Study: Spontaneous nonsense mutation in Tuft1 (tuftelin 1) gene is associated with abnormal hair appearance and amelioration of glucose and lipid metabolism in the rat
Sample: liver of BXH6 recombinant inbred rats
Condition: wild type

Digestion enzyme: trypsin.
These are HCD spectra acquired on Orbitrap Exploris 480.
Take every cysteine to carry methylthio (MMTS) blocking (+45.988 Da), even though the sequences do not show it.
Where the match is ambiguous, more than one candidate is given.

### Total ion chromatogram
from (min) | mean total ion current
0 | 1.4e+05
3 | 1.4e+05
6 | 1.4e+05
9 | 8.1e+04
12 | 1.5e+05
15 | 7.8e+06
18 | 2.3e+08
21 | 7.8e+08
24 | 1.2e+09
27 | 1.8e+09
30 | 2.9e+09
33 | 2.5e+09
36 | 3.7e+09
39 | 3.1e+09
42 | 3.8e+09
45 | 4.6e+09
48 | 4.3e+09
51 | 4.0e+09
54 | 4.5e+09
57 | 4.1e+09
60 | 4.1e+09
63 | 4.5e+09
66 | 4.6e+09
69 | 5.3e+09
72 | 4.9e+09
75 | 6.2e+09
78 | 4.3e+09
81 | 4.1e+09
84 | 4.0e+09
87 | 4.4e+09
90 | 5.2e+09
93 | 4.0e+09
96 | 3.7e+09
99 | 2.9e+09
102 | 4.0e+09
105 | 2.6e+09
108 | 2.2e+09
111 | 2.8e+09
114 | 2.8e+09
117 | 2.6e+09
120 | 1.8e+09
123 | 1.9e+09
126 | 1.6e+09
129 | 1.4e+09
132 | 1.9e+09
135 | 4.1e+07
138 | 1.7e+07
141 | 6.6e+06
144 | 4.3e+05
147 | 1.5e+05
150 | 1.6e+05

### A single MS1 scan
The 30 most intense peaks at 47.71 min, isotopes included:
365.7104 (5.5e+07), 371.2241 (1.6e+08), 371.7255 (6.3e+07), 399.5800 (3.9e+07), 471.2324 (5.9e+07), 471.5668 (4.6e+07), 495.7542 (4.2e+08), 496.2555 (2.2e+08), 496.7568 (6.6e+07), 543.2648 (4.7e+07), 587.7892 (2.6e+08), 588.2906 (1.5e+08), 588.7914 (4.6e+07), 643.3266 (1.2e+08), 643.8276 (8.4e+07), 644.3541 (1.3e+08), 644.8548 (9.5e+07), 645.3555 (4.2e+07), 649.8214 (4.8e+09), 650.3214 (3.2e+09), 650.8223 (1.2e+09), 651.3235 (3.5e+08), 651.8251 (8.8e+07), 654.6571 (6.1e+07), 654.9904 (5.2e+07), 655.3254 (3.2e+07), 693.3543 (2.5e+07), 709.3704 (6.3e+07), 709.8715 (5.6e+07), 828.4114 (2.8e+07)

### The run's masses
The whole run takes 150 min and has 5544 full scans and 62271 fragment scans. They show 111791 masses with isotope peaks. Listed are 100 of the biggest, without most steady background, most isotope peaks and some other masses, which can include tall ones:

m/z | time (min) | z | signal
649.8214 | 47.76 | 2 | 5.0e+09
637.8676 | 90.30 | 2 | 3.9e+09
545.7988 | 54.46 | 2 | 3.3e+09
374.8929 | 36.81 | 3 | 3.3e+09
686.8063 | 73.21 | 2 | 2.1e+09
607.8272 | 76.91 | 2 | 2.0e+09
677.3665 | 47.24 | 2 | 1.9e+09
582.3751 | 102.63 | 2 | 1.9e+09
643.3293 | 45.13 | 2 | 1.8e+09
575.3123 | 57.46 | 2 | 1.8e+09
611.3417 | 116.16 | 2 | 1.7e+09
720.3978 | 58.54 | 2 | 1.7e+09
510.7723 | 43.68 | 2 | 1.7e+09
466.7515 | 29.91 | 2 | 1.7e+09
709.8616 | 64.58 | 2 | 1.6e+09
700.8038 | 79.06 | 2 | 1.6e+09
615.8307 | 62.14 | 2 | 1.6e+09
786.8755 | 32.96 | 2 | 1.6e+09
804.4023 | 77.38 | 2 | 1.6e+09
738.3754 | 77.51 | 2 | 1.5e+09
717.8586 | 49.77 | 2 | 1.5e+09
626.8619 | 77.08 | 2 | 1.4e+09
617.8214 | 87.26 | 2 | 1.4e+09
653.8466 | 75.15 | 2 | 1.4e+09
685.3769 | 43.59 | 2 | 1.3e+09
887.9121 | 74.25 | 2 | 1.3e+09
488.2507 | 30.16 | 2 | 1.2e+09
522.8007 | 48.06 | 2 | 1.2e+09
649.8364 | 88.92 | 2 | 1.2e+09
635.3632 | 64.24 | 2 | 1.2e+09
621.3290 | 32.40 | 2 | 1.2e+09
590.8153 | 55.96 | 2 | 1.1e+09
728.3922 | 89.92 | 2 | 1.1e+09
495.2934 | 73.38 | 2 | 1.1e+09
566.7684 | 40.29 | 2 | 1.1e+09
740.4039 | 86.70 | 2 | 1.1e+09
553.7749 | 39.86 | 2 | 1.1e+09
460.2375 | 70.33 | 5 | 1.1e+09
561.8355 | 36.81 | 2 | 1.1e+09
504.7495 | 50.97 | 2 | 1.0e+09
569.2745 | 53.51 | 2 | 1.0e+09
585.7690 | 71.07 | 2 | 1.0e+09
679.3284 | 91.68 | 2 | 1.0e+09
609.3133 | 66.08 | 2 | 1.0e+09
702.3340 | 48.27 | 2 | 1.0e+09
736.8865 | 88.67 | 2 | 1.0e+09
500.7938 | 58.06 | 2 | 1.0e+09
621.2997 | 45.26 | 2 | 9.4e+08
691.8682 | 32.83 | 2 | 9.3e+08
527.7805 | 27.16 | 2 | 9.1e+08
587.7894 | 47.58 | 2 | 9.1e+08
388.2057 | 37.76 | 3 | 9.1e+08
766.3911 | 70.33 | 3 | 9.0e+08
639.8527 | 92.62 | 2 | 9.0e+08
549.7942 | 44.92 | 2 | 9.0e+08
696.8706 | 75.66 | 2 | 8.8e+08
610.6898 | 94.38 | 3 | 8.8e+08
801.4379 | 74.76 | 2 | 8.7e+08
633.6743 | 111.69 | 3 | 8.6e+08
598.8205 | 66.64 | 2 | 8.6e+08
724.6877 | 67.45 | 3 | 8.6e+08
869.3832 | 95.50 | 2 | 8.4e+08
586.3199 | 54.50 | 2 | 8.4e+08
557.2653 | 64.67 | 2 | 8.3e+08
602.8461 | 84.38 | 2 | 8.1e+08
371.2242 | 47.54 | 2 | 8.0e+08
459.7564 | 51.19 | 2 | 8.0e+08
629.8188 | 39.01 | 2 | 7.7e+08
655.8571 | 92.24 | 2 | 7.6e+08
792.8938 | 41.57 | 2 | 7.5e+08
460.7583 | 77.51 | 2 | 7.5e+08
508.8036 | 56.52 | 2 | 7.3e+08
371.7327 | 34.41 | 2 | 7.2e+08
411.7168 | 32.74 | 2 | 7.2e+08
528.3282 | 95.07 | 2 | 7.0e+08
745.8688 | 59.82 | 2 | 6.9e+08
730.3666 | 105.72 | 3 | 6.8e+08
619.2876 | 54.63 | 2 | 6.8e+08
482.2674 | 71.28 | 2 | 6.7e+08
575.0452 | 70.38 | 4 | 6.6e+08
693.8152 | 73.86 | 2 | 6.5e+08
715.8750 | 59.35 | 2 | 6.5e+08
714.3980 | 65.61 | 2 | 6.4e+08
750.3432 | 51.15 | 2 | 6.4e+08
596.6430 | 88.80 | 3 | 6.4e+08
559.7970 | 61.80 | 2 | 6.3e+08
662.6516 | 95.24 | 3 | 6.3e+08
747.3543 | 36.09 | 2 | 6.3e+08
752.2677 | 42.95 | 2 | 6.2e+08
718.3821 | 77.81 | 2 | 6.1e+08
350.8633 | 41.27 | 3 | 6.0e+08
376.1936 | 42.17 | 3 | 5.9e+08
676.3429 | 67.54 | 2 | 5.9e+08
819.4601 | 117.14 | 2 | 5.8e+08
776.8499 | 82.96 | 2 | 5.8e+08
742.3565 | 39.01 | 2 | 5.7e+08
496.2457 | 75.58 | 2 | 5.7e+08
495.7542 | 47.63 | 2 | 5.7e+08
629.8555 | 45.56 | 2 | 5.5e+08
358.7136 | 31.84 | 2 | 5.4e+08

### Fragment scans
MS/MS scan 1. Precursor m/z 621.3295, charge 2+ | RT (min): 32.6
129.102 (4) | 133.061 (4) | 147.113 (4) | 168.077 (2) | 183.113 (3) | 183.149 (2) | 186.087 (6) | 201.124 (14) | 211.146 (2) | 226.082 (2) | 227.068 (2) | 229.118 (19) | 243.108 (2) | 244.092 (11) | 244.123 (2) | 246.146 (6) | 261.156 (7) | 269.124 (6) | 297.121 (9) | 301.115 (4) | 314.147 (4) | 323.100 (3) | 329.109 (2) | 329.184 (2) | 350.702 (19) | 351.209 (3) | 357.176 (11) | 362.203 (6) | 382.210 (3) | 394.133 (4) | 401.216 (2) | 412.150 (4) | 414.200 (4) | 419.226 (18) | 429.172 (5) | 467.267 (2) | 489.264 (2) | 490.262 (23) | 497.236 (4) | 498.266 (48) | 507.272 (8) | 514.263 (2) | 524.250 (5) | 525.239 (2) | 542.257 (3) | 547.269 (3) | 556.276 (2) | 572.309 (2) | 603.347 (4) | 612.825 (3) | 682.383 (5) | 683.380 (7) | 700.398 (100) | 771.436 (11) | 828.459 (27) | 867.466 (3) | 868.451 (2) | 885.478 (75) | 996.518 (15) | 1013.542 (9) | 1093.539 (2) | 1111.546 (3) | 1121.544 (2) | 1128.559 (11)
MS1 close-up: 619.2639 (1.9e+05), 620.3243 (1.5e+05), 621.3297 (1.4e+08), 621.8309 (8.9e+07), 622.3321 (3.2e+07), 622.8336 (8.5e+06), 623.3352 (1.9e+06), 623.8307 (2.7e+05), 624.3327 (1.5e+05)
Assignment: LDQGGAPLAGTNK
Confidence: very high
Other contenders: n/a
Interpreted peaks: 147.113 is y1, 261.156 is y2, 362.203 is y3, 419.226 is y4, 490.262 is y5, 603.347 is y6, 700.398 is y7, 350.702 is y7++, 771.436 is y8, 828.459 is y9, 885.478 is y10, 1013.542 is y11, 507.272 is y11++, 1128.559 is y12, 229.118 is b2, 357.176 is b3, 414.200 is b4, 542.257 is b6, 129.102 is y1-H2O, 401.216 is y4-H2O, 682.383 is y7-H2O, 683.380 is y7-NH3, 867.466 is y10-H2O, 868.451 is y10-NH3, 996.518 is y11-NH3, 498.266 is y11-H2O++, 1111.546 is y12-NH3, 556.276 is y12-NH3++, 524.250 is b6-H2O, 201.124 is a2, 329.184 is a3, 514.263 is a6, 183.149 is internal PL-CO, 186.087 is internal QG, 211.146 is internal PL, 243.108 is internal QGG, 244.092 is internal DQ, 301.115 is internal DQG, 314.147 is internal QGGA

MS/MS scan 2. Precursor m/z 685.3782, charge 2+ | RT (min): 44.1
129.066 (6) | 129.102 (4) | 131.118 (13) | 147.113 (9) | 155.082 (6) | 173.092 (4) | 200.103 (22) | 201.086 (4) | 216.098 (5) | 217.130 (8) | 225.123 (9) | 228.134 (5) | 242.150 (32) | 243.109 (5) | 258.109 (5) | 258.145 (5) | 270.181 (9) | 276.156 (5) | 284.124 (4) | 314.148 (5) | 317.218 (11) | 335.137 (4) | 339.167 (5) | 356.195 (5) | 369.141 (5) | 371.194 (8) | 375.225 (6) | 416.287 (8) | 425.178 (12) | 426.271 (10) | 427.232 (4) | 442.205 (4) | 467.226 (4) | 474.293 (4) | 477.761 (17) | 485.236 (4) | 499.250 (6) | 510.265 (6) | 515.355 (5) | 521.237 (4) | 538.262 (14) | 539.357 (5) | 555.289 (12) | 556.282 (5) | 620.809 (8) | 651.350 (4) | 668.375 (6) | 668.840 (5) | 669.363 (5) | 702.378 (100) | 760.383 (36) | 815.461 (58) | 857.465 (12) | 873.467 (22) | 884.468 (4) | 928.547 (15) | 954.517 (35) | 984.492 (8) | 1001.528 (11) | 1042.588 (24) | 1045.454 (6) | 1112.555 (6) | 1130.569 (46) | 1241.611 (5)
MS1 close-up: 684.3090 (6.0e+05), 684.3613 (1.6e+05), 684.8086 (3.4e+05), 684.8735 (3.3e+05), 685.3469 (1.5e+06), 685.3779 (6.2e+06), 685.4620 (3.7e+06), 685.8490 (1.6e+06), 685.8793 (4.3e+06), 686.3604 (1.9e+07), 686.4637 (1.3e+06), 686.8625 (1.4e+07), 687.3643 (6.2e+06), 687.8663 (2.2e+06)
Assignment: GAAQNIIPASTGAAK
Confidence: very high
Other contenders: n/a
Interpreted peaks: 147.113 is y1, 702.378 is y8, 815.461 is y9, 928.547 is y10, 1042.588 is y11, 129.066 is b2, 200.103 is b3, 442.205 is b5, 555.289 is b6, 668.375 is b7, 129.102 is y1-H2O, 425.178 is b5-NH3, 538.262 is b6-NH3, 651.350 is b7-NH3, 314.148 is internal AQN, 356.195 is internal QNI, 427.232 is internal AQNI, 485.236 is internal PASTGA

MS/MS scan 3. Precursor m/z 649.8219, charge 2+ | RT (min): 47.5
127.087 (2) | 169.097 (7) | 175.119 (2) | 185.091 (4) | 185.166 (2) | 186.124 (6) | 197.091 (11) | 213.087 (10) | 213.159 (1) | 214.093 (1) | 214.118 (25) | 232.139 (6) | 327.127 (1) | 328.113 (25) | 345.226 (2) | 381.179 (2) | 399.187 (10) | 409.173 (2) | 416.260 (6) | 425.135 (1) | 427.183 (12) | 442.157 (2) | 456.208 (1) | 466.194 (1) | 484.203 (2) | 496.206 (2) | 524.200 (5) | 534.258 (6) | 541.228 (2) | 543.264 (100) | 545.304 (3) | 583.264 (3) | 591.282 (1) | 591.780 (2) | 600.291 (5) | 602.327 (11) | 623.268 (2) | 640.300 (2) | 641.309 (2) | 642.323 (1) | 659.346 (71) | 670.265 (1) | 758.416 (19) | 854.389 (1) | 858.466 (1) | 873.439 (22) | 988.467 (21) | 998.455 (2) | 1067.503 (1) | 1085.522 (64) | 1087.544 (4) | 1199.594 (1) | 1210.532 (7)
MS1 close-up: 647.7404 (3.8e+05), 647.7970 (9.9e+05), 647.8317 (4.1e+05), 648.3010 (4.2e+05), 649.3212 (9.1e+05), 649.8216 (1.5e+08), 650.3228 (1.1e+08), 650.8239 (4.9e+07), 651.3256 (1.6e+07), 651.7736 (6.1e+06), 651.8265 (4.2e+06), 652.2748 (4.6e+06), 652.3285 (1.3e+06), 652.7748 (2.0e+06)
Assignment: VNPDDVGGEALGR
Confidence: very high
Other contenders: n/a
Interpreted peaks: 175.119 is y1, 232.139 is y2, 345.226 is y3, 416.260 is y4, 545.304 is y5, 602.327 is y6, 659.346 is y7, 758.416 is y8, 873.439 is y9, 988.467 is y10, 1085.522 is y11, 543.264 is y11++, 600.291 is y12++, 214.118 is b2, 541.228 is b5, 640.300 is b6, 1067.503 is b11, 642.323 is y7-NH3, 534.258 is y11-H2O++, 591.282 is y12-H2O++, 591.780 is y12-NH3++, 197.091 is b2-NH3, 409.173 is b4-NH3, 524.200 is b5-NH3, 623.268 is b6-NH3, 186.124 is a2, 641.309 is precursor-NH3++, 185.091 is internal PD-CO, 213.087 is internal PD, 327.127 is internal NPD, 328.113 is internal PDD, 427.183 is internal PDDV, 442.157 is internal NPDD, 484.203 is internal PDDVG

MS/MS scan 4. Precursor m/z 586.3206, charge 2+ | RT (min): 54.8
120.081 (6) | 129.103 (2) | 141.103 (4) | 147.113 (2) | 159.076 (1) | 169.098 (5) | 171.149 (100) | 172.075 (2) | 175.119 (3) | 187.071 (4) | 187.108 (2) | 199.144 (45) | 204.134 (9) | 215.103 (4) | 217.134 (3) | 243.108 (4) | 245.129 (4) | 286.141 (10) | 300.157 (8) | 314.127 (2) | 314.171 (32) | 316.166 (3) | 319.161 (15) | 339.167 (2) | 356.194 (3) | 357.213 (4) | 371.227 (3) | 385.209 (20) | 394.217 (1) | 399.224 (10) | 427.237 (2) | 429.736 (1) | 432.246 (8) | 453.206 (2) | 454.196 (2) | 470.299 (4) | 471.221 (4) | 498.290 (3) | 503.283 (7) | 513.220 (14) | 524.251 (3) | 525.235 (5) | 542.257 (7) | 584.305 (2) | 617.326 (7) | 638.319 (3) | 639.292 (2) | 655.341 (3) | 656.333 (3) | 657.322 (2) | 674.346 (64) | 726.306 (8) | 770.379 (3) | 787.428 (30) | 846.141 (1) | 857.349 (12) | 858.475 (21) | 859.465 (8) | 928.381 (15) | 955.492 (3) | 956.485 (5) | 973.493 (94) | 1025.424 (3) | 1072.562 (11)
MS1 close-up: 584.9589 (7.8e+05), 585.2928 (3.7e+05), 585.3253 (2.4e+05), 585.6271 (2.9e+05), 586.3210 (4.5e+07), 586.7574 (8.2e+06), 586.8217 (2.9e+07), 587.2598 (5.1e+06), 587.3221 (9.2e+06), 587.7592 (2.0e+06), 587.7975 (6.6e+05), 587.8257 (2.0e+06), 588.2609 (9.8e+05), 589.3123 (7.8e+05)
Assignment: VVDALGNAIDGK
Confidence: very high
Other contenders: n/a
Interpreted peaks: 147.113 is y1, 204.134 is y2, 319.161 is y3, 432.246 is y4, 503.283 is y5, 617.326 is y6, 674.346 is y7, 787.428 is y8, 394.217 is y8++, 858.475 is y9, 429.736 is y9++, 973.493 is y10, 1072.562 is y11, 199.144 is b2, 314.171 is b3, 385.209 is b4, 498.290 is b5, 129.103 is y1-H2O, 187.108 is y2-NH3, 300.157 is y6-H2O++, 656.333 is y7-H2O, 657.322 is y7-NH3, 955.492 is y10-H2O, 171.149 is a2, 357.213 is a4, 470.299 is a5, 159.076 is internal DA-CO, 187.071 is internal DA, 215.103 is internal VD, 243.108 is internal GNA, 286.141 is internal VDA, 356.194 is internal ALGN, 399.224 is internal VDAL
Likely also present: FPAMSDAYDR/2 at m/z 586.76, with 175.119 is y1, 245.129 is b2, 316.166 is b3, 453.206 is y3, 726.306 is y6, 857.349 is y7, 928.381 is y8

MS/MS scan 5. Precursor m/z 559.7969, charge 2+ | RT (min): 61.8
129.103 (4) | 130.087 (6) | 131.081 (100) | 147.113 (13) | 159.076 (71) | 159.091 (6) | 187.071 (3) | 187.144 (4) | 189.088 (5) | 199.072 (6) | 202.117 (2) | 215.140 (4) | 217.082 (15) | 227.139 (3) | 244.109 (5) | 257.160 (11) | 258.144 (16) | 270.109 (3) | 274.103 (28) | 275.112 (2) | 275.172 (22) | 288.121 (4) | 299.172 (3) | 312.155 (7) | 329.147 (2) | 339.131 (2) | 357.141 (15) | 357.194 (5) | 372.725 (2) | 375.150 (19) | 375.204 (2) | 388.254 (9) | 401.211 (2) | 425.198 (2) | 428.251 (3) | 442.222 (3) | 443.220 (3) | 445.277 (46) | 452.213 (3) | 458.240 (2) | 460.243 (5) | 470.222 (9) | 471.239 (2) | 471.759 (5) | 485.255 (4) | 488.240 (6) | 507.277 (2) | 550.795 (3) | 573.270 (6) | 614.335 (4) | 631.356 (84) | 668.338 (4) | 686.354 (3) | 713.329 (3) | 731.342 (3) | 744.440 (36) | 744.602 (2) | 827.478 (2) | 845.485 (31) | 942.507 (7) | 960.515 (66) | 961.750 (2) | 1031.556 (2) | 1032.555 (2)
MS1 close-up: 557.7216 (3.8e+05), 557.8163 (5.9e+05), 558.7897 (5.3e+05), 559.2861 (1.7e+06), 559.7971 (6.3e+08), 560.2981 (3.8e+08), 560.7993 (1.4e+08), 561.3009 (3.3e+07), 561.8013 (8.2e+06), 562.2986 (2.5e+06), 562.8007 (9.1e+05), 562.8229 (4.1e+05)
Assignment: SADTLWGIQK
Confidence: very high
Other contenders: n/a
Interpreted peaks: 147.113 is y1, 275.172 is y2, 388.254 is y3, 445.277 is y4, 631.356 is y5, 744.440 is y6, 372.725 is y6++, 845.485 is y7, 960.515 is y8, 1031.556 is y9, 159.076 is b2, 274.103 is b3, 375.150 is b4, 488.240 is b5, 731.342 is b7, 129.103 is y1-H2O, 130.087 is y1-NH3, 257.160 is y2-H2O, 258.144 is y2-NH3, 428.251 is y4-NH3, 614.335 is y5-NH3, 827.478 is y7-H2O, 942.507 is y8-H2O, 471.759 is y8-H2O++, 507.277 is y9-H2O++, 357.141 is b4-H2O, 470.222 is b5-H2O, 713.329 is b7-H2O, 131.081 is a2, 460.243 is a5, 550.795 is precursor-H2O++, 187.071 is internal AD, 187.144 is internal TL-CO, 189.088 is internal DT-CO, 199.072 is internal DT-H2O, 215.140 is internal TL, 217.082 is internal DT, 244.109 is internal WG, 270.109 is internal ADT-H2O, 288.121 is internal ADT, 299.172 is internal GIQ, 357.194 is internal LWG, 458.240 is internal TLWG, 159.091 is imm. W, 1032.555 is y9 iso1

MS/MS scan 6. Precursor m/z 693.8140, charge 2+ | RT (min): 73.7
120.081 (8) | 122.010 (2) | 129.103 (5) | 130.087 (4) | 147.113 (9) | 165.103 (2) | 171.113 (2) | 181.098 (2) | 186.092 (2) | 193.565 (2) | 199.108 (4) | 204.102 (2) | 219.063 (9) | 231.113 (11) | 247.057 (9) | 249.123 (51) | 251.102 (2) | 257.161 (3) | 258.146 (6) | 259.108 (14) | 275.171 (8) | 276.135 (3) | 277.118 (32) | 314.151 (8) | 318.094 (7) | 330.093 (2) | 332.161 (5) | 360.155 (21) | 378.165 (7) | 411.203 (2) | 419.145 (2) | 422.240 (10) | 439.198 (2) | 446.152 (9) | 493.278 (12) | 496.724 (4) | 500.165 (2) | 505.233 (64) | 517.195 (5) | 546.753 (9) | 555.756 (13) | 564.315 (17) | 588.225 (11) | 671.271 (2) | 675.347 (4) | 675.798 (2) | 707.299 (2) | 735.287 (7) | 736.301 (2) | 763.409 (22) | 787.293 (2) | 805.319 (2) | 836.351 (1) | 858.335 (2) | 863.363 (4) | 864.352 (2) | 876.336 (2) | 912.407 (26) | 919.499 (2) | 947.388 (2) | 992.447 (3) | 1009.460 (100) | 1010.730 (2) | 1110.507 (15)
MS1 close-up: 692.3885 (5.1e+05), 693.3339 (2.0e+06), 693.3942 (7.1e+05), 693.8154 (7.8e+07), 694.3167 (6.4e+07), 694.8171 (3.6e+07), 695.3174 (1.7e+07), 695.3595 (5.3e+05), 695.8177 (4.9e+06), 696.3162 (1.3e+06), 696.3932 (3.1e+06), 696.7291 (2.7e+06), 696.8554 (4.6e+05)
Assignment: EFTPCAQAAFQK
Confidence: very high
Other contenders: n/a
Interpreted peaks: 147.113 is y1, 275.171 is y2, 422.240 is y3, 493.278 is y4, 564.315 is y5, 763.409 is y7, 912.407 is y8, 1009.460 is y9, 505.233 is y9++, 1110.507 is y10, 555.756 is y10++, 277.118 is b2, 378.165 is b3, 129.103 is y1-H2O, 130.087 is y1-NH3, 257.161 is y2-H2O, 258.146 is y2-NH3, 675.347 is y6-NH3, 496.724 is y9-NH3++, 546.753 is y10-H2O++, 259.108 is b2-H2O, 360.155 is b3-H2O, 876.336 is b8-H2O, 249.123 is a2, 171.113 is internal TP-CO, 181.098 is internal TP-H2O, 199.108 is internal TP, 219.063 is internal PC-CO, 247.057 is internal PC, 276.135 is internal FQ, 318.094 is internal PCA, 419.145 is internal TPCA, 446.152 is internal PCAQ, 588.225 is internal PCAQAA, 120.081 is imm. F

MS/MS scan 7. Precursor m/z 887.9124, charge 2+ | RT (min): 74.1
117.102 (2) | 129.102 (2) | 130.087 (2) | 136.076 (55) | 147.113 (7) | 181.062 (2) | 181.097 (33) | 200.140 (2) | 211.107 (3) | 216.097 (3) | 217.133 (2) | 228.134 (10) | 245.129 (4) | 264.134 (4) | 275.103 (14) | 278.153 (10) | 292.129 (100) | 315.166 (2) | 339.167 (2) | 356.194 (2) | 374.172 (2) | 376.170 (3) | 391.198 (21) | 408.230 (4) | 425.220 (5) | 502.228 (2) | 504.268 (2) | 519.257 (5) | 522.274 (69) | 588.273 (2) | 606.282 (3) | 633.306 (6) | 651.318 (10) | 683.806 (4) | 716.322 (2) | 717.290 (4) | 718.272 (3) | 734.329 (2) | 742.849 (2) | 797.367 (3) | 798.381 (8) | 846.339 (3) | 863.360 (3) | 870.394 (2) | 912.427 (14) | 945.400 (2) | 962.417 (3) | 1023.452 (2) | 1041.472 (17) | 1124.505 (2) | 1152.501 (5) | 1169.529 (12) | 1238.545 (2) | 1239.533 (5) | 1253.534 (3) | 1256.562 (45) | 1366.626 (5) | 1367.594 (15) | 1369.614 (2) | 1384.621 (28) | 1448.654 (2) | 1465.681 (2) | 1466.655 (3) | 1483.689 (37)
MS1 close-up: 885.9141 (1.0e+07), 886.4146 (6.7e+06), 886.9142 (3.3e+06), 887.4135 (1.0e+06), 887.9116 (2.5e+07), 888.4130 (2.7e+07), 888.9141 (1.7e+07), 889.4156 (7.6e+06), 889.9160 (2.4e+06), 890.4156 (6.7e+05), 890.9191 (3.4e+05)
Assignment: YQVQSQENFEPFMK
Confidence: very high
Other contenders: n/a
Interpreted peaks: 147.113 is y1, 278.153 is y2, 425.220 is y3, 522.274 is y4, 651.318 is y5, 798.381 is y6, 912.427 is y7, 1041.472 is y8, 1169.529 is y9, 1256.562 is y10, 1384.621 is y11, 1483.689 is y12, 292.129 is b2, 391.198 is b3, 519.257 is b4, 606.282 is b5, 1124.505 is b9, 1253.534 is b10, 129.102 is y1-H2O, 130.087 is y1-NH3, 633.306 is y5-H2O, 1023.452 is y8-H2O, 1152.501 is y9-NH3, 1238.545 is y10-H2O, 1239.533 is y10-NH3, 1367.594 is y11-NH3, 683.806 is y11-H2O++, 1465.681 is y12-H2O, 1466.655 is y12-NH3, 797.367 is y13-H2O++, 275.103 is b2-NH3, 374.172 is b3-NH3, 502.228 is b4-NH3, 588.273 is b5-H2O, 264.134 is a2, 200.140 is internal QV-CO, 216.097 is internal QS, 217.133 is internal PF-CO, 228.134 is internal QV, 245.129 is internal PF, 315.166 is internal VQS, 356.194 is internal QVQ, 376.170 is internal PFM, 136.076 is imm. Y

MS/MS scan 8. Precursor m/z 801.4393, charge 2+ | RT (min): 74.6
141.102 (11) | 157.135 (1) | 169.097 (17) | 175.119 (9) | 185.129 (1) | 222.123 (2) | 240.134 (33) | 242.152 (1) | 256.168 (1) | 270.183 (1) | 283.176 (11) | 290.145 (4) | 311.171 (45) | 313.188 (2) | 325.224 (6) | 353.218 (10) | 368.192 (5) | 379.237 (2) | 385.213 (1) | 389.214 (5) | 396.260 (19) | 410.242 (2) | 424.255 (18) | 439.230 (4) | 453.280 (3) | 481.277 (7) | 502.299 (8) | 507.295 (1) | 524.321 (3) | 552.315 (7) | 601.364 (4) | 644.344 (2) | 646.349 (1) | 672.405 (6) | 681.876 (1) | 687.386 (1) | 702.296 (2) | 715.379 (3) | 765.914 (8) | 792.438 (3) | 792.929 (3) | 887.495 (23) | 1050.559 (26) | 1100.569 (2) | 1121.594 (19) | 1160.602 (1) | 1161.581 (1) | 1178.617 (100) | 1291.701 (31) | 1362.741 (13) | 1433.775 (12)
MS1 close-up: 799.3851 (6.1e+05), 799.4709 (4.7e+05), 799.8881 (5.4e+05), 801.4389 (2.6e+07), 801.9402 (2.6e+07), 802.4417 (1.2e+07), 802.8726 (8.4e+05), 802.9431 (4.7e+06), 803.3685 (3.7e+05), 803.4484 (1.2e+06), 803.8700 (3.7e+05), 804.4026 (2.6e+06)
Assignment: APAAIGAYSQAVLVDR
Confidence: very high
Other contenders: n/a
Interpreted peaks: 175.119 is y1, 290.145 is y2, 389.214 is y3, 502.299 is y4, 601.364 is y5, 672.405 is y6, 887.495 is y8, 1050.559 is y9, 1121.594 is y10, 1178.617 is y11, 1291.701 is y12, 646.349 is y12++, 1362.741 is y13, 681.876 is y13++, 1433.775 is y14, 765.914 is y15++, 169.097 is b2, 240.134 is b3, 311.171 is b4, 424.255 is b5, 481.277 is b6, 552.315 is b7, 715.379 is b8, 1100.569 is b12, 1160.602 is y11-H2O, 1161.581 is y11-NH3, 222.123 is b3-H2O, 141.102 is a2, 283.176 is a4, 396.260 is a5, 453.280 is a6, 524.321 is a7, 687.386 is a8, 792.438 is precursor-H2O++, 792.929 is precursor-NH3++, 157.135 is internal AI-CO, 185.129 is internal AI, 242.152 is internal AIG, 256.168 is internal AAI, 313.188 is internal AAIG, 353.218 is internal PAAI, 410.242 is internal PAAIG

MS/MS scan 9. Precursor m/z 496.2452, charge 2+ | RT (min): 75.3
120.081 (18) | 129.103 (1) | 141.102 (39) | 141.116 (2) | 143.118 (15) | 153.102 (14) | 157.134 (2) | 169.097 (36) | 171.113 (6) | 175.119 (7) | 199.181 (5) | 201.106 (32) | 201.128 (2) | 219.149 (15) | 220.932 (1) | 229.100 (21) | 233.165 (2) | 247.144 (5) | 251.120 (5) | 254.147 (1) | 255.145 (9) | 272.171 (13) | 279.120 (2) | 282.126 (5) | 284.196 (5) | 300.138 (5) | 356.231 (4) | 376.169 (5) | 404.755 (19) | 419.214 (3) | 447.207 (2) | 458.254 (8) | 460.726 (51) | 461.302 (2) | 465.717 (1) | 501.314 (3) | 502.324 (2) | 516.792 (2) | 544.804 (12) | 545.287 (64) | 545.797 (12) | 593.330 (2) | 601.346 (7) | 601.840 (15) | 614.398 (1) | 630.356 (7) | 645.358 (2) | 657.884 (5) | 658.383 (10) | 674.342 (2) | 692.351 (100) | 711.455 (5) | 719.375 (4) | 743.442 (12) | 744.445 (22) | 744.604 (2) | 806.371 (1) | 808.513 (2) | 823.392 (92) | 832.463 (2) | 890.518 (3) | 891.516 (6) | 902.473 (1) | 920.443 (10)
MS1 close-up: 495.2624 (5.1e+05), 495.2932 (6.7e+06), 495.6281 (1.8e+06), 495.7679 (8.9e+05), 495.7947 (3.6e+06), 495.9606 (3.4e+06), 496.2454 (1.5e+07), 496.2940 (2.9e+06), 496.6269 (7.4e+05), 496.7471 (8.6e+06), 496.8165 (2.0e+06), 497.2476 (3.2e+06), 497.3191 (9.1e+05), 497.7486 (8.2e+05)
Assignment: APMFSWPR
Confidence: very high
Other contenders: n/a
Interpreted peaks: 175.119 is y1, 272.171 is y2, 458.254 is y3, 545.287 is y4, 692.351 is y5, 823.392 is y6, 920.443 is y7, 460.726 is y7++, 169.097 is b2, 300.138 is b3, 447.207 is b4, 255.145 is y2-NH3, 674.342 is y5-H2O, 806.371 is y6-NH3, 282.126 is b3-H2O, 141.102 is a2, 419.214 is a4, 201.106 is internal PM-CO, 229.100 is internal PM, 376.169 is internal PMF, 120.081 is imm. F

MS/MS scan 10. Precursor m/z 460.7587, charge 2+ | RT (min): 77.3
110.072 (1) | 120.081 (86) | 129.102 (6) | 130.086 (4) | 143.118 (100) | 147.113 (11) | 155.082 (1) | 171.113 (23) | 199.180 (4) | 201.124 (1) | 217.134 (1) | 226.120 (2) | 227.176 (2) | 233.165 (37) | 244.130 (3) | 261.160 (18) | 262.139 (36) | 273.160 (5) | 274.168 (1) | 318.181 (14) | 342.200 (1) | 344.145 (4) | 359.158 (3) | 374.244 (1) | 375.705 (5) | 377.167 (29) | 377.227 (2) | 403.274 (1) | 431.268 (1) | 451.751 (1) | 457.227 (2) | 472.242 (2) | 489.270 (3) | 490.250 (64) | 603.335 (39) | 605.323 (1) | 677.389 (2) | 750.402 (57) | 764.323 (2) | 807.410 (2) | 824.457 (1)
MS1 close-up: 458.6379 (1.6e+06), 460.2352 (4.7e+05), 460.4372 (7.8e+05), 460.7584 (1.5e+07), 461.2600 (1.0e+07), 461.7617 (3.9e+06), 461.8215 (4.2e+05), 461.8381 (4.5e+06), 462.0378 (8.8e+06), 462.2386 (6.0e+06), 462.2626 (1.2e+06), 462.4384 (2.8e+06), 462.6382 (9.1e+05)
Assignment: GLFIIDDK
Confidence: moderate
Other contenders: GLFLIDDK, very low
Leucine and isoleucine cannot be told apart here.
Interpreted peaks under the best match: 147.113 is y1, 262.139 is y2, 377.167 is y3, 490.250 is y4, 603.335 is y5, 750.402 is y6, 375.705 is y6++, 171.113 is b2, 318.181 is b3, 431.268 is b4, 129.102 is y1-H2O, 130.086 is y1-NH3, 244.130 is y2-H2O, 359.158 is y3-H2O, 472.242 is y4-H2O, 143.118 is a2, 451.751 is precursor-H2O++, 199.180 is internal II-CO, 227.176 is internal II, 233.165 is internal LF-CO, 261.160 is internal LF, 342.200 is internal IID, 344.145 is internal IDD, 374.244 is internal LFI, 457.227 is internal IIDD, 489.270 is internal FIID, 120.081 is imm. F

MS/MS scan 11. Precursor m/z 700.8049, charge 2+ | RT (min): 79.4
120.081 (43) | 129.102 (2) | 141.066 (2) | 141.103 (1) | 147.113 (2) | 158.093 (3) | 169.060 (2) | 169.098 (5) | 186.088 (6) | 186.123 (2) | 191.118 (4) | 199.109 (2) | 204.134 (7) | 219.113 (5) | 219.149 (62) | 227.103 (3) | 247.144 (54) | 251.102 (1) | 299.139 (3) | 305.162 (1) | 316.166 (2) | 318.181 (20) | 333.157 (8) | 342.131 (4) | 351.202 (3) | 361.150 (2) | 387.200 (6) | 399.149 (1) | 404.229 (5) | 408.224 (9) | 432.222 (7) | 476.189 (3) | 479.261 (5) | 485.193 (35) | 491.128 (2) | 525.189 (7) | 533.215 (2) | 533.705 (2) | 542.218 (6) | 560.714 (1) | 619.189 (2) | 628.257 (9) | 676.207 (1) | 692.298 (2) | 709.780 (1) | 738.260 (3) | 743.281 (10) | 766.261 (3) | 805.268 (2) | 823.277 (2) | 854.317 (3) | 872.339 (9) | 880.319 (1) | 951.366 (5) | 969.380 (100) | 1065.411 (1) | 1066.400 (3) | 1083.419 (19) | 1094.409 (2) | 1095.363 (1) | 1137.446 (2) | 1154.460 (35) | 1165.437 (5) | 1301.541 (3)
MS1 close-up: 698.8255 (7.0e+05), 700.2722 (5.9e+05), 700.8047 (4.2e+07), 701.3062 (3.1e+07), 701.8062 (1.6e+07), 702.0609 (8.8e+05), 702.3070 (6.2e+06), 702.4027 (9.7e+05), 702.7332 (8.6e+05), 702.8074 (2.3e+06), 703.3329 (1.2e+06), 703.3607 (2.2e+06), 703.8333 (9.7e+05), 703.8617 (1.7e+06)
Assignment: VFANPEDCAGFGK
Confidence: very high
Other contenders: n/a
Interpreted peaks: 147.113 is y1, 204.134 is y2, 351.202 is y3, 408.224 is y4, 479.261 is y5, 628.257 is y6, 743.281 is y7, 969.380 is y9, 485.193 is y9++, 1083.419 is y10, 542.218 is y10++, 1154.460 is y11, 247.144 is b2, 318.181 is b3, 432.222 is b4, 129.102 is y1-H2O, 186.123 is y2-H2O, 854.317 is y8-H2O, 951.366 is y9-H2O, 476.189 is y9-H2O++, 1065.411 is y10-H2O, 1066.400 is y10-NH3, 533.215 is y10-H2O++, 533.705 is y10-NH3++, 219.149 is a2, 404.229 is a4, 158.093 is internal AN-CO, 186.088 is internal AN, 191.118 is internal FA-CO, 199.109 is internal PE-CO, 219.113 is internal FA, 227.103 is internal PE, 333.157 is internal FAN, 342.131 is internal PED, 491.128 is internal PEDC, 619.189 is internal PEDCAG, 120.081 is imm. F

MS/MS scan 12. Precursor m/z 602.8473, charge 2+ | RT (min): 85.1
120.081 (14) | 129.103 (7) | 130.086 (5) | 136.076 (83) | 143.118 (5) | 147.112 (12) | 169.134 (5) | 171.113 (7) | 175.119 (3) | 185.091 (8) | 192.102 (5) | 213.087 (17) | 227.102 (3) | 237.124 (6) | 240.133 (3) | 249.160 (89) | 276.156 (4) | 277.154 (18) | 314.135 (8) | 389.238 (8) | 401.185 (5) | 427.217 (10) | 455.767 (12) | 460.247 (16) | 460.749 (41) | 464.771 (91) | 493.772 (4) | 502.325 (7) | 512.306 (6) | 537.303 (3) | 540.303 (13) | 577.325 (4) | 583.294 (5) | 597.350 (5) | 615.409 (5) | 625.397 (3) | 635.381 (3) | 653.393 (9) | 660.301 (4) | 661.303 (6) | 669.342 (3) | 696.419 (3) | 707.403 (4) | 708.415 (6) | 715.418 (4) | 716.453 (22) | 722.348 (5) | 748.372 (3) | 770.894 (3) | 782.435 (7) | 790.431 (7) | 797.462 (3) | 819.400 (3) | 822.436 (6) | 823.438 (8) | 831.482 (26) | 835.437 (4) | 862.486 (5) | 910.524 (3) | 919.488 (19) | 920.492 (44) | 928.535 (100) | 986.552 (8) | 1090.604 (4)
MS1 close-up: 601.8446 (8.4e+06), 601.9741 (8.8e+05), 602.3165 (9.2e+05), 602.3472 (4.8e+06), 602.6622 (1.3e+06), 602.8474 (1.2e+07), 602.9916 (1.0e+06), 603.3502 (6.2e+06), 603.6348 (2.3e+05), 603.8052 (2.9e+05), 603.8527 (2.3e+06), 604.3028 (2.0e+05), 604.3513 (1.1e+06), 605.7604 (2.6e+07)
Assignment: YLPDTLLLEK
Confidence: very high
Other contenders: n/a
Interpreted peaks: 147.112 is y1, 276.156 is y2, 389.238 is y3, 502.325 is y4, 615.409 is y5, 716.453 is y6, 831.482 is y7, 928.535 is y8, 464.771 is y8++, 277.154 is b2, 129.103 is y1-H2O, 130.086 is y1-NH3, 910.524 is y8-H2O, 455.767 is y8-H2O++, 512.306 is y9-H2O++, 249.160 is a2, 185.091 is internal PD-CO, 213.087 is internal PD, 314.135 is internal PDT, 427.217 is internal LPDT, 540.303 is internal PDTLL, 136.076 is imm. Y
Likely also present: LGIPDAVNYIK/2 at m/z 601.84, with 171.113 is b2, 537.303 is y4, 707.403 is y6, 822.436 is y7, 919.488 is y8

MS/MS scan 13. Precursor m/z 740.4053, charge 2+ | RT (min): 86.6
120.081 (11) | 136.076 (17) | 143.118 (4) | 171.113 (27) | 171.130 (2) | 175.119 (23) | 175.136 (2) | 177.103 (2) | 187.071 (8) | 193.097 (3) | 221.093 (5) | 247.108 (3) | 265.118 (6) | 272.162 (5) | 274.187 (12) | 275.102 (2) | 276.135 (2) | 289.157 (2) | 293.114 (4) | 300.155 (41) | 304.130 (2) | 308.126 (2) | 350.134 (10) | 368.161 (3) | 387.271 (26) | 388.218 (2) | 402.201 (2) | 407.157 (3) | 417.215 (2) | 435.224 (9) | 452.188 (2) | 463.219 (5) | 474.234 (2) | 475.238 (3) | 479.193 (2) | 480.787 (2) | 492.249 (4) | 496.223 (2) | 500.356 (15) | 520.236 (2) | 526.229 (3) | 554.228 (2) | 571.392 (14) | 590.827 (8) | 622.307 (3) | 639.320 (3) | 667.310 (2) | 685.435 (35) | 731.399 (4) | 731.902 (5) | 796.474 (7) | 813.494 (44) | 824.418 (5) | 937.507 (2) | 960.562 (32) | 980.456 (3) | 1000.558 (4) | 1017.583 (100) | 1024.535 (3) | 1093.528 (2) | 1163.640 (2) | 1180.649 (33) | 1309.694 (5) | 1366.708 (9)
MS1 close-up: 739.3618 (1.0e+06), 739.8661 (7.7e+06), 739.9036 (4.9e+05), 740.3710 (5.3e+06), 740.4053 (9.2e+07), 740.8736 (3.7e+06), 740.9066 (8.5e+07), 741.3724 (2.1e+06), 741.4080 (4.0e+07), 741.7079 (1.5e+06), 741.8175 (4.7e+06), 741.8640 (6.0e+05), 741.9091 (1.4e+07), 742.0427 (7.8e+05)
Assignment: LGEYGFQNAILVR
Confidence: moderate
Other contenders: LGEYGFQNALIVR, very low
Leucine and isoleucine cannot be told apart here.
Interpreted peaks under the best match: 175.119 is y1, 274.187 is y2, 387.271 is y3, 500.356 is y4, 571.392 is y5, 685.435 is y6, 813.494 is y7, 960.562 is y8, 480.787 is y8++, 1017.583 is y9, 1180.649 is y10, 590.827 is y10++, 1309.694 is y11, 1366.708 is y12, 171.113 is b2, 300.155 is b3, 463.219 is b4, 520.236 is b5, 667.310 is b6, 1093.528 is b10, 796.474 is y7-NH3, 1000.558 is y9-NH3, 143.118 is a2, 272.162 is a3, 435.224 is a4, 492.249 is a5, 731.399 is precursor-H2O++, 187.071 is internal GE, 193.097 is internal YG-CO, 221.093 is internal YG, 265.118 is internal EY-CO, 275.102 is internal EY-H2O, 276.135 is internal FQ, 293.114 is internal EY, 350.134 is internal GEY, 368.161 is internal YGF, 407.157 is internal GEYG, 496.223 is internal YGFQ, 120.081 is imm. F, 136.076 is imm. Y, 731.902 is precursor-H2O++ iso1

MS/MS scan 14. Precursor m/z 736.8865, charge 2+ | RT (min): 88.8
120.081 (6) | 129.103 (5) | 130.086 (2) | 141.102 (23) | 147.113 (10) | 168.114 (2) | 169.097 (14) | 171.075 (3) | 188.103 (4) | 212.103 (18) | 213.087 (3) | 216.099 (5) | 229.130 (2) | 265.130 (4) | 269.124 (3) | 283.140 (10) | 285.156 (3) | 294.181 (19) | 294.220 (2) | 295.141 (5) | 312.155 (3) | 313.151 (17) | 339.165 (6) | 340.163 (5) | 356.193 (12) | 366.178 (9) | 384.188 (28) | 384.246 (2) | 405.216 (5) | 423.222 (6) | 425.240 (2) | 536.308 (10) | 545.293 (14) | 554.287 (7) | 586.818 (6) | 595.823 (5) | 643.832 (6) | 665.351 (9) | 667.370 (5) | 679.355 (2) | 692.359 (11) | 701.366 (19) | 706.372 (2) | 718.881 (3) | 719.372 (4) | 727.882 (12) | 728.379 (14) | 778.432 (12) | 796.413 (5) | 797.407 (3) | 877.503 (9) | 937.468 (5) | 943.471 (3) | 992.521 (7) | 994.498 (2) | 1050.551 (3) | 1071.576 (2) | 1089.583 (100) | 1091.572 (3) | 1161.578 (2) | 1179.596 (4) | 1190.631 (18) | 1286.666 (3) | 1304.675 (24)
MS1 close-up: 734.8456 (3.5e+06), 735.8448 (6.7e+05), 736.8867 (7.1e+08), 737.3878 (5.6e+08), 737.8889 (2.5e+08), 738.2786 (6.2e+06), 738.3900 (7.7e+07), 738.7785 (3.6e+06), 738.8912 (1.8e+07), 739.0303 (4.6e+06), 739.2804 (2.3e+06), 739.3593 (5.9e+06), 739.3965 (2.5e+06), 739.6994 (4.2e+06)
Assignment: APNTPDVLEIEFK
Confidence: very high
Other contenders: n/a
Interpreted peaks: 147.113 is y1, 294.181 is y2, 423.222 is y3, 536.308 is y4, 665.351 is y5, 778.432 is y6, 877.503 is y7, 992.521 is y8, 1089.583 is y9, 545.293 is y9++, 1190.631 is y10, 595.823 is y10++, 1304.675 is y11, 701.366 is y12++, 169.097 is b2, 283.140 is b3, 384.188 is b4, 937.468 is b9, 1050.551 is b10, 1179.596 is b11, 129.103 is y1-H2O, 130.086 is y1-NH3, 405.216 is y3-H2O, 1071.576 is y9-H2O, 586.818 is y10-H2O++, 1286.666 is y11-H2O, 643.832 is y11-H2O++, 692.359 is y12-H2O++, 265.130 is b3-H2O, 366.178 is b4-H2O, 1161.578 is b11-H2O, 141.102 is a2, 356.193 is a4, 727.882 is precursor-H2O++, 728.379 is precursor-NH3++, 188.103 is internal NT-CO, 212.103 is internal PN, 213.087 is internal PD, 216.099 is internal NT, 295.141 is internal PNT-H2O, 312.155 is internal PDV, 313.151 is internal PNT, 425.240 is internal PDVL, 667.370 is internal PDVLEI, 120.081 is imm. F

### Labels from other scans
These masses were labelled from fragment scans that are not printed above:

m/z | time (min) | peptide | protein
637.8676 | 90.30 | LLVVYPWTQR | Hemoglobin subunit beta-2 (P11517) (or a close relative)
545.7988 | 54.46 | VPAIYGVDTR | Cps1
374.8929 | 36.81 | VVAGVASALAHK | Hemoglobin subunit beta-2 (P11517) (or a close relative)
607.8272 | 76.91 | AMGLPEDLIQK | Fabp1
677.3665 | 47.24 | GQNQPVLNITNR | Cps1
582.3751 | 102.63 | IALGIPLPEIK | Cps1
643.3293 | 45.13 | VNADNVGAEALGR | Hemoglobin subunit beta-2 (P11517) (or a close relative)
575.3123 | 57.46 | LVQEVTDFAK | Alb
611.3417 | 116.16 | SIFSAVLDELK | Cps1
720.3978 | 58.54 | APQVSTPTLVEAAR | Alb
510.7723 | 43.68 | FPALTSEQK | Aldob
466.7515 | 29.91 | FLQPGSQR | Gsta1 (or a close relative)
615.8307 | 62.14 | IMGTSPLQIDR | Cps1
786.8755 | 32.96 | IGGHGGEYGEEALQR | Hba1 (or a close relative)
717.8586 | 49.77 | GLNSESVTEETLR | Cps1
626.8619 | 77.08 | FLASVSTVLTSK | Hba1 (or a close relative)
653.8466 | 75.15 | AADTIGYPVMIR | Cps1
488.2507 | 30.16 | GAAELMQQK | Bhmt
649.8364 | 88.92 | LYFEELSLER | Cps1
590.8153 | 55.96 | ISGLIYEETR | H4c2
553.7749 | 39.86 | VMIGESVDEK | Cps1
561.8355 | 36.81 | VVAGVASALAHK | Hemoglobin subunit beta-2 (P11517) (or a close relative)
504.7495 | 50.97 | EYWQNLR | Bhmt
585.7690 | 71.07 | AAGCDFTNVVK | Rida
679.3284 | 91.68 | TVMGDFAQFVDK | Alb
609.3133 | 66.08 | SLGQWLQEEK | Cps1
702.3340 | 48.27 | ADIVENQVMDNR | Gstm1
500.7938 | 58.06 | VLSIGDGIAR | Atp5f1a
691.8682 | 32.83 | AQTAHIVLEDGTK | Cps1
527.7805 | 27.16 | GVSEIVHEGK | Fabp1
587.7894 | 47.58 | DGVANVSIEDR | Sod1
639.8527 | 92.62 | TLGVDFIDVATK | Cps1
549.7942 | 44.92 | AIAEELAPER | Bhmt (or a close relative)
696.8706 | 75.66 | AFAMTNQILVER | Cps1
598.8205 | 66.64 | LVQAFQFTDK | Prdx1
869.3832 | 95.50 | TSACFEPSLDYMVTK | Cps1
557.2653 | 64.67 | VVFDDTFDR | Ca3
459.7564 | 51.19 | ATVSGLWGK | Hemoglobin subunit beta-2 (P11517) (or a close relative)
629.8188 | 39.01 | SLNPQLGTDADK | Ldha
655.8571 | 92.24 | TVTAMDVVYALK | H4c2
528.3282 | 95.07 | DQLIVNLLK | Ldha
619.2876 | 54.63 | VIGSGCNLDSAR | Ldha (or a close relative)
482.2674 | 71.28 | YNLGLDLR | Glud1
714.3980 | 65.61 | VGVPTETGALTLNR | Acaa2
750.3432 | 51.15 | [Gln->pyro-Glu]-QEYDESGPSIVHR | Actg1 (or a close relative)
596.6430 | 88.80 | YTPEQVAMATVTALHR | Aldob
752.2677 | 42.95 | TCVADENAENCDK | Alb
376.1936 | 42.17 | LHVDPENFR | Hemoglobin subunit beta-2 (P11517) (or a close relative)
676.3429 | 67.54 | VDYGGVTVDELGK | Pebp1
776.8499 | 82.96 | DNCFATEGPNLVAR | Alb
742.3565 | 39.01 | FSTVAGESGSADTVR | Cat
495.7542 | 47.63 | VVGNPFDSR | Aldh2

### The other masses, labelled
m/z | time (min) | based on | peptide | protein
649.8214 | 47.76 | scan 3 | VNPDDVGGEALGR | Hbb (or a close relative)
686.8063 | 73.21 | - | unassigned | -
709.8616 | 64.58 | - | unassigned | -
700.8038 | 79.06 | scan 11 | VFANPEDCAGFGK | Mgst1
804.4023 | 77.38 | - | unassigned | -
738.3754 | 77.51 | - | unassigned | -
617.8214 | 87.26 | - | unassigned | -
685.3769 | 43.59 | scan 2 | GAAQNIIPASTGAAK | Gapdh
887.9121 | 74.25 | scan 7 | YQVQSQENFEPFMK | Fabp1
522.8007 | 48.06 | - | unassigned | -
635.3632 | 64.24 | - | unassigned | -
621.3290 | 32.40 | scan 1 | LDQGGAPLAGTNK | Aldob
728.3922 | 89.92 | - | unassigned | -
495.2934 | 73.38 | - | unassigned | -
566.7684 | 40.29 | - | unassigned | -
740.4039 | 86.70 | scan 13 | LGEYGFQNAILVR (I or L uncertain) | a variant or close relative of Alb
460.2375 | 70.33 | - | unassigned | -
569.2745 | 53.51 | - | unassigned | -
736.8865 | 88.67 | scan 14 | APNTPDVLEIEFK | Ass1
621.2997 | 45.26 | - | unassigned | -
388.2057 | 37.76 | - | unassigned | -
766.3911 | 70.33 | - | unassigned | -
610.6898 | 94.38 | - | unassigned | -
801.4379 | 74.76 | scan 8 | APAAIGAYSQAVLVDR | Rida
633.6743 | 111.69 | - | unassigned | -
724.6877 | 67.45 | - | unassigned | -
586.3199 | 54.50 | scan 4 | VVDALGNAIDGK | Atp5f1a
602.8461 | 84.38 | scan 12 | YLPDTLLLEK | Comt
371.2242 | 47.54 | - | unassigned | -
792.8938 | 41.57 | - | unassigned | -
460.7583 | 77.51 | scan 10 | GLFIIDDK (I or L uncertain) | Prdx1 (or a close relative)
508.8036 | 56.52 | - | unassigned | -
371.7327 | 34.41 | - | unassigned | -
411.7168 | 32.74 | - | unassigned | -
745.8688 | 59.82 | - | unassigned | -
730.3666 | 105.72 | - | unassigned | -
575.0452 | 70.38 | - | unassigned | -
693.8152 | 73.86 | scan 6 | EFTPCAQAAFQK | Hemoglobin subunit beta-2 (P11517) (or a close relative)
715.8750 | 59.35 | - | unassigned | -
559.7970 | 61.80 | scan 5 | SADTLWGIQK | Ldha
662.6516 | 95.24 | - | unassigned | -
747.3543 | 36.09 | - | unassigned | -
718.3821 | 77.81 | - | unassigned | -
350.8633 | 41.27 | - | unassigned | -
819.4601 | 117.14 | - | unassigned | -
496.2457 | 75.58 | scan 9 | APMFSWPR | Cps1
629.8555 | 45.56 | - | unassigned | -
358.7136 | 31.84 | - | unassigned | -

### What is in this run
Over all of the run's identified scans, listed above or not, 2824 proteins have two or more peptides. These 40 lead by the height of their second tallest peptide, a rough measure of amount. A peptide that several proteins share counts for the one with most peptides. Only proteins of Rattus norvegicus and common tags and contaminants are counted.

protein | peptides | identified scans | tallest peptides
Hemoglobin subunit beta-2 (P11517) | 19 | 150 | 3.9e+09 3.3e+09 1.8e+09
Carbamoyl-phosphate synthase [ammonia], mitochondrial (Cps1, P07756) | 49 | 310 | 3.3e+09 1.9e+09 1.9e+09
Albumin (Alb, P02770) | 28 | 109 | 1.8e+09 1.7e+09 1.1e+09
Hemoglobin subunit alpha-1/2 (Hba1, P01946) | 9 | 80 | 1.6e+09 1.4e+09 3.3e+08
Fatty acid-binding protein, liver (Fabp1, P02692) | 9 | 48 | 2.0e+09 1.3e+09 9.1e+08
Fructose-bisphosphate aldolase B (Aldob, P00884) | 18 | 66 | 1.7e+09 1.2e+09 6.4e+08
Betaine--homocysteine S-methyltransferase 1 (Bhmt, O09171) | 15 | 52 | 1.2e+09 1.0e+09 9.0e+08
2-iminobutanoate/2-iminopropanoate deaminase (Rida, P52759) | 7 | 21 | 1.0e+09 8.7e+08 4.6e+08
ATP synthase F(1) complex subunit alpha, mitochondrial (Atp5f1a, P15999) | 21 | 69 | 1.0e+09 8.4e+08 4.5e+08
Carbonic anhydrase 3 (Ca3, P14141) | 9 | 36 | 8.6e+08 8.3e+08 4.3e+08
Histone H4 (H4c2, P62804) | 7 | 39 | 1.1e+09 7.6e+08 3.1e+08
Peroxiredoxin-1 (Prdx1, Q63716) | 5 | 12 | 8.6e+08 7.5e+08 4.7e+07
L-lactate dehydrogenase A chain (Ldha, P04642) | 13 | 39 | 7.7e+08 7.0e+08 6.8e+08
Actin, cytoplasmic 2 (Actg1, P63259) (or a close relative) | 15 | 64 | 6.9e+08 6.4e+08 4.0e+08
Glutamate dehydrogenase 1, mitochondrial (Glud1, P10860) | 21 | 70 | 6.7e+08 6.3e+08 3.8e+08
Glutathione S-transferase Mu 1 (Gstm1, P04905) | 15 | 66 | 1.0e+09 5.1e+08 3.5e+08
Glutathione S-transferase alpha-1 (Gsta1, P00502) | 10 | 50 | 1.7e+09 5.1e+08 4.5e+08
Aldehyde dehydrogenase, mitochondrial (Aldh2, P11884) | 15 | 35 | 5.7e+08 5.0e+08 4.8e+08
Catalase (Cat, P04762) | 19 | 51 | 5.7e+08 4.9e+08 3.2e+08
3-ketoacyl-CoA thiolase, mitochondrial (Acaa2, P13437) | 17 | 48 | 6.4e+08 4.6e+08 3.9e+08
Glutathione S-transferase Mu 2 (Gstm2, P08010) | 17 | 51 | 4.9e+08 4.2e+08 2.9e+08
Cystathionine gamma-lyase (Cth, P18757) | 13 | 25 | 5.2e+08 4.2e+08 4.1e+08
Histone H1.4 (H1-4, P15865) | 6 | 9 | 5.1e+08 4.1e+08 7.7e+07
Argininosuccinate synthase (Ass1, P09034) | 17 | 49 | 1.0e+09 4.0e+08 3.1e+08
Hydroxymethylglutaryl-CoA synthase, mitochondrial (Hmgcs2, P22791) | 17 | 63 | 8.7e+08 3.9e+08 3.0e+08
Peptidyl-prolyl cis-trans isomerase A (Ppia, P10111) | 6 | 43 | 4.0e+08 3.8e+08 1.2e+08
Aldo-keto reductase family 1 member D1 (Akr1d1, P31210) | 10 | 14 | 4.7e+08 3.6e+08 2.1e+08
Ornithine transcarbamylase, mitochondrial (Otc, P00481) | 17 | 43 | 4.6e+08 3.5e+08 1.4e+08
Malate dehydrogenase, mitochondrial (Mdh2, P04636) | 11 | 25 | 5.3e+08 3.4e+08 1.8e+08
Alpha-enolase (Eno1, P04764) | 12 | 44 | 4.1e+08 3.3e+08 2.7e+08
60 kDa heat shock protein, mitochondrial (Hspd1, P63039) | 23 | 76 | 3.9e+08 3.1e+08 2.7e+08
Protein disulfide-isomerase (P4hb, P04785) | 17 | 38 | 4.0e+08 3.1e+08 3.0e+08
Phosphatidylethanolamine-binding protein 1 (Pebp1, P31044) | 5 | 17 | 5.9e+08 3.1e+08 7.0e+07
Long-chain-fatty-acid--CoA ligase 1 (Acsl1, P18163) | 15 | 37 | 3.2e+08 3.0e+08 2.7e+08
Bile acid-CoA:amino acid N-acyltransferase (Baat, Q63276) | 11 | 25 | 4.0e+08 3.0e+08 2.9e+08
Methylmalonate-semialdehyde/malonate-semialdehyde dehydrogenase [acylating], mitochondrial (Aldh6a1, Q02253) | 13 | 23 | 3.7e+08 3.0e+08 8.5e+07
Serotransferrin (Tf, P12346) | 24 | 41 | 3.4e+08 2.8e+08 2.8e+08
Heat shock protein HSP 90-alpha (Hsp90aa1, P82995) | 23 | 38 | 4.6e+08 2.8e+08 1.1e+08
Fumarylacetoacetase (Fah, P25093) | 11 | 28 | 4.0e+08 2.8e+08 1.6e+08
Heat shock protein HSP 90-beta (Hsp90ab1, P34058) | 12 | 25 | 3.9e+08 2.8e+08 2.0e+08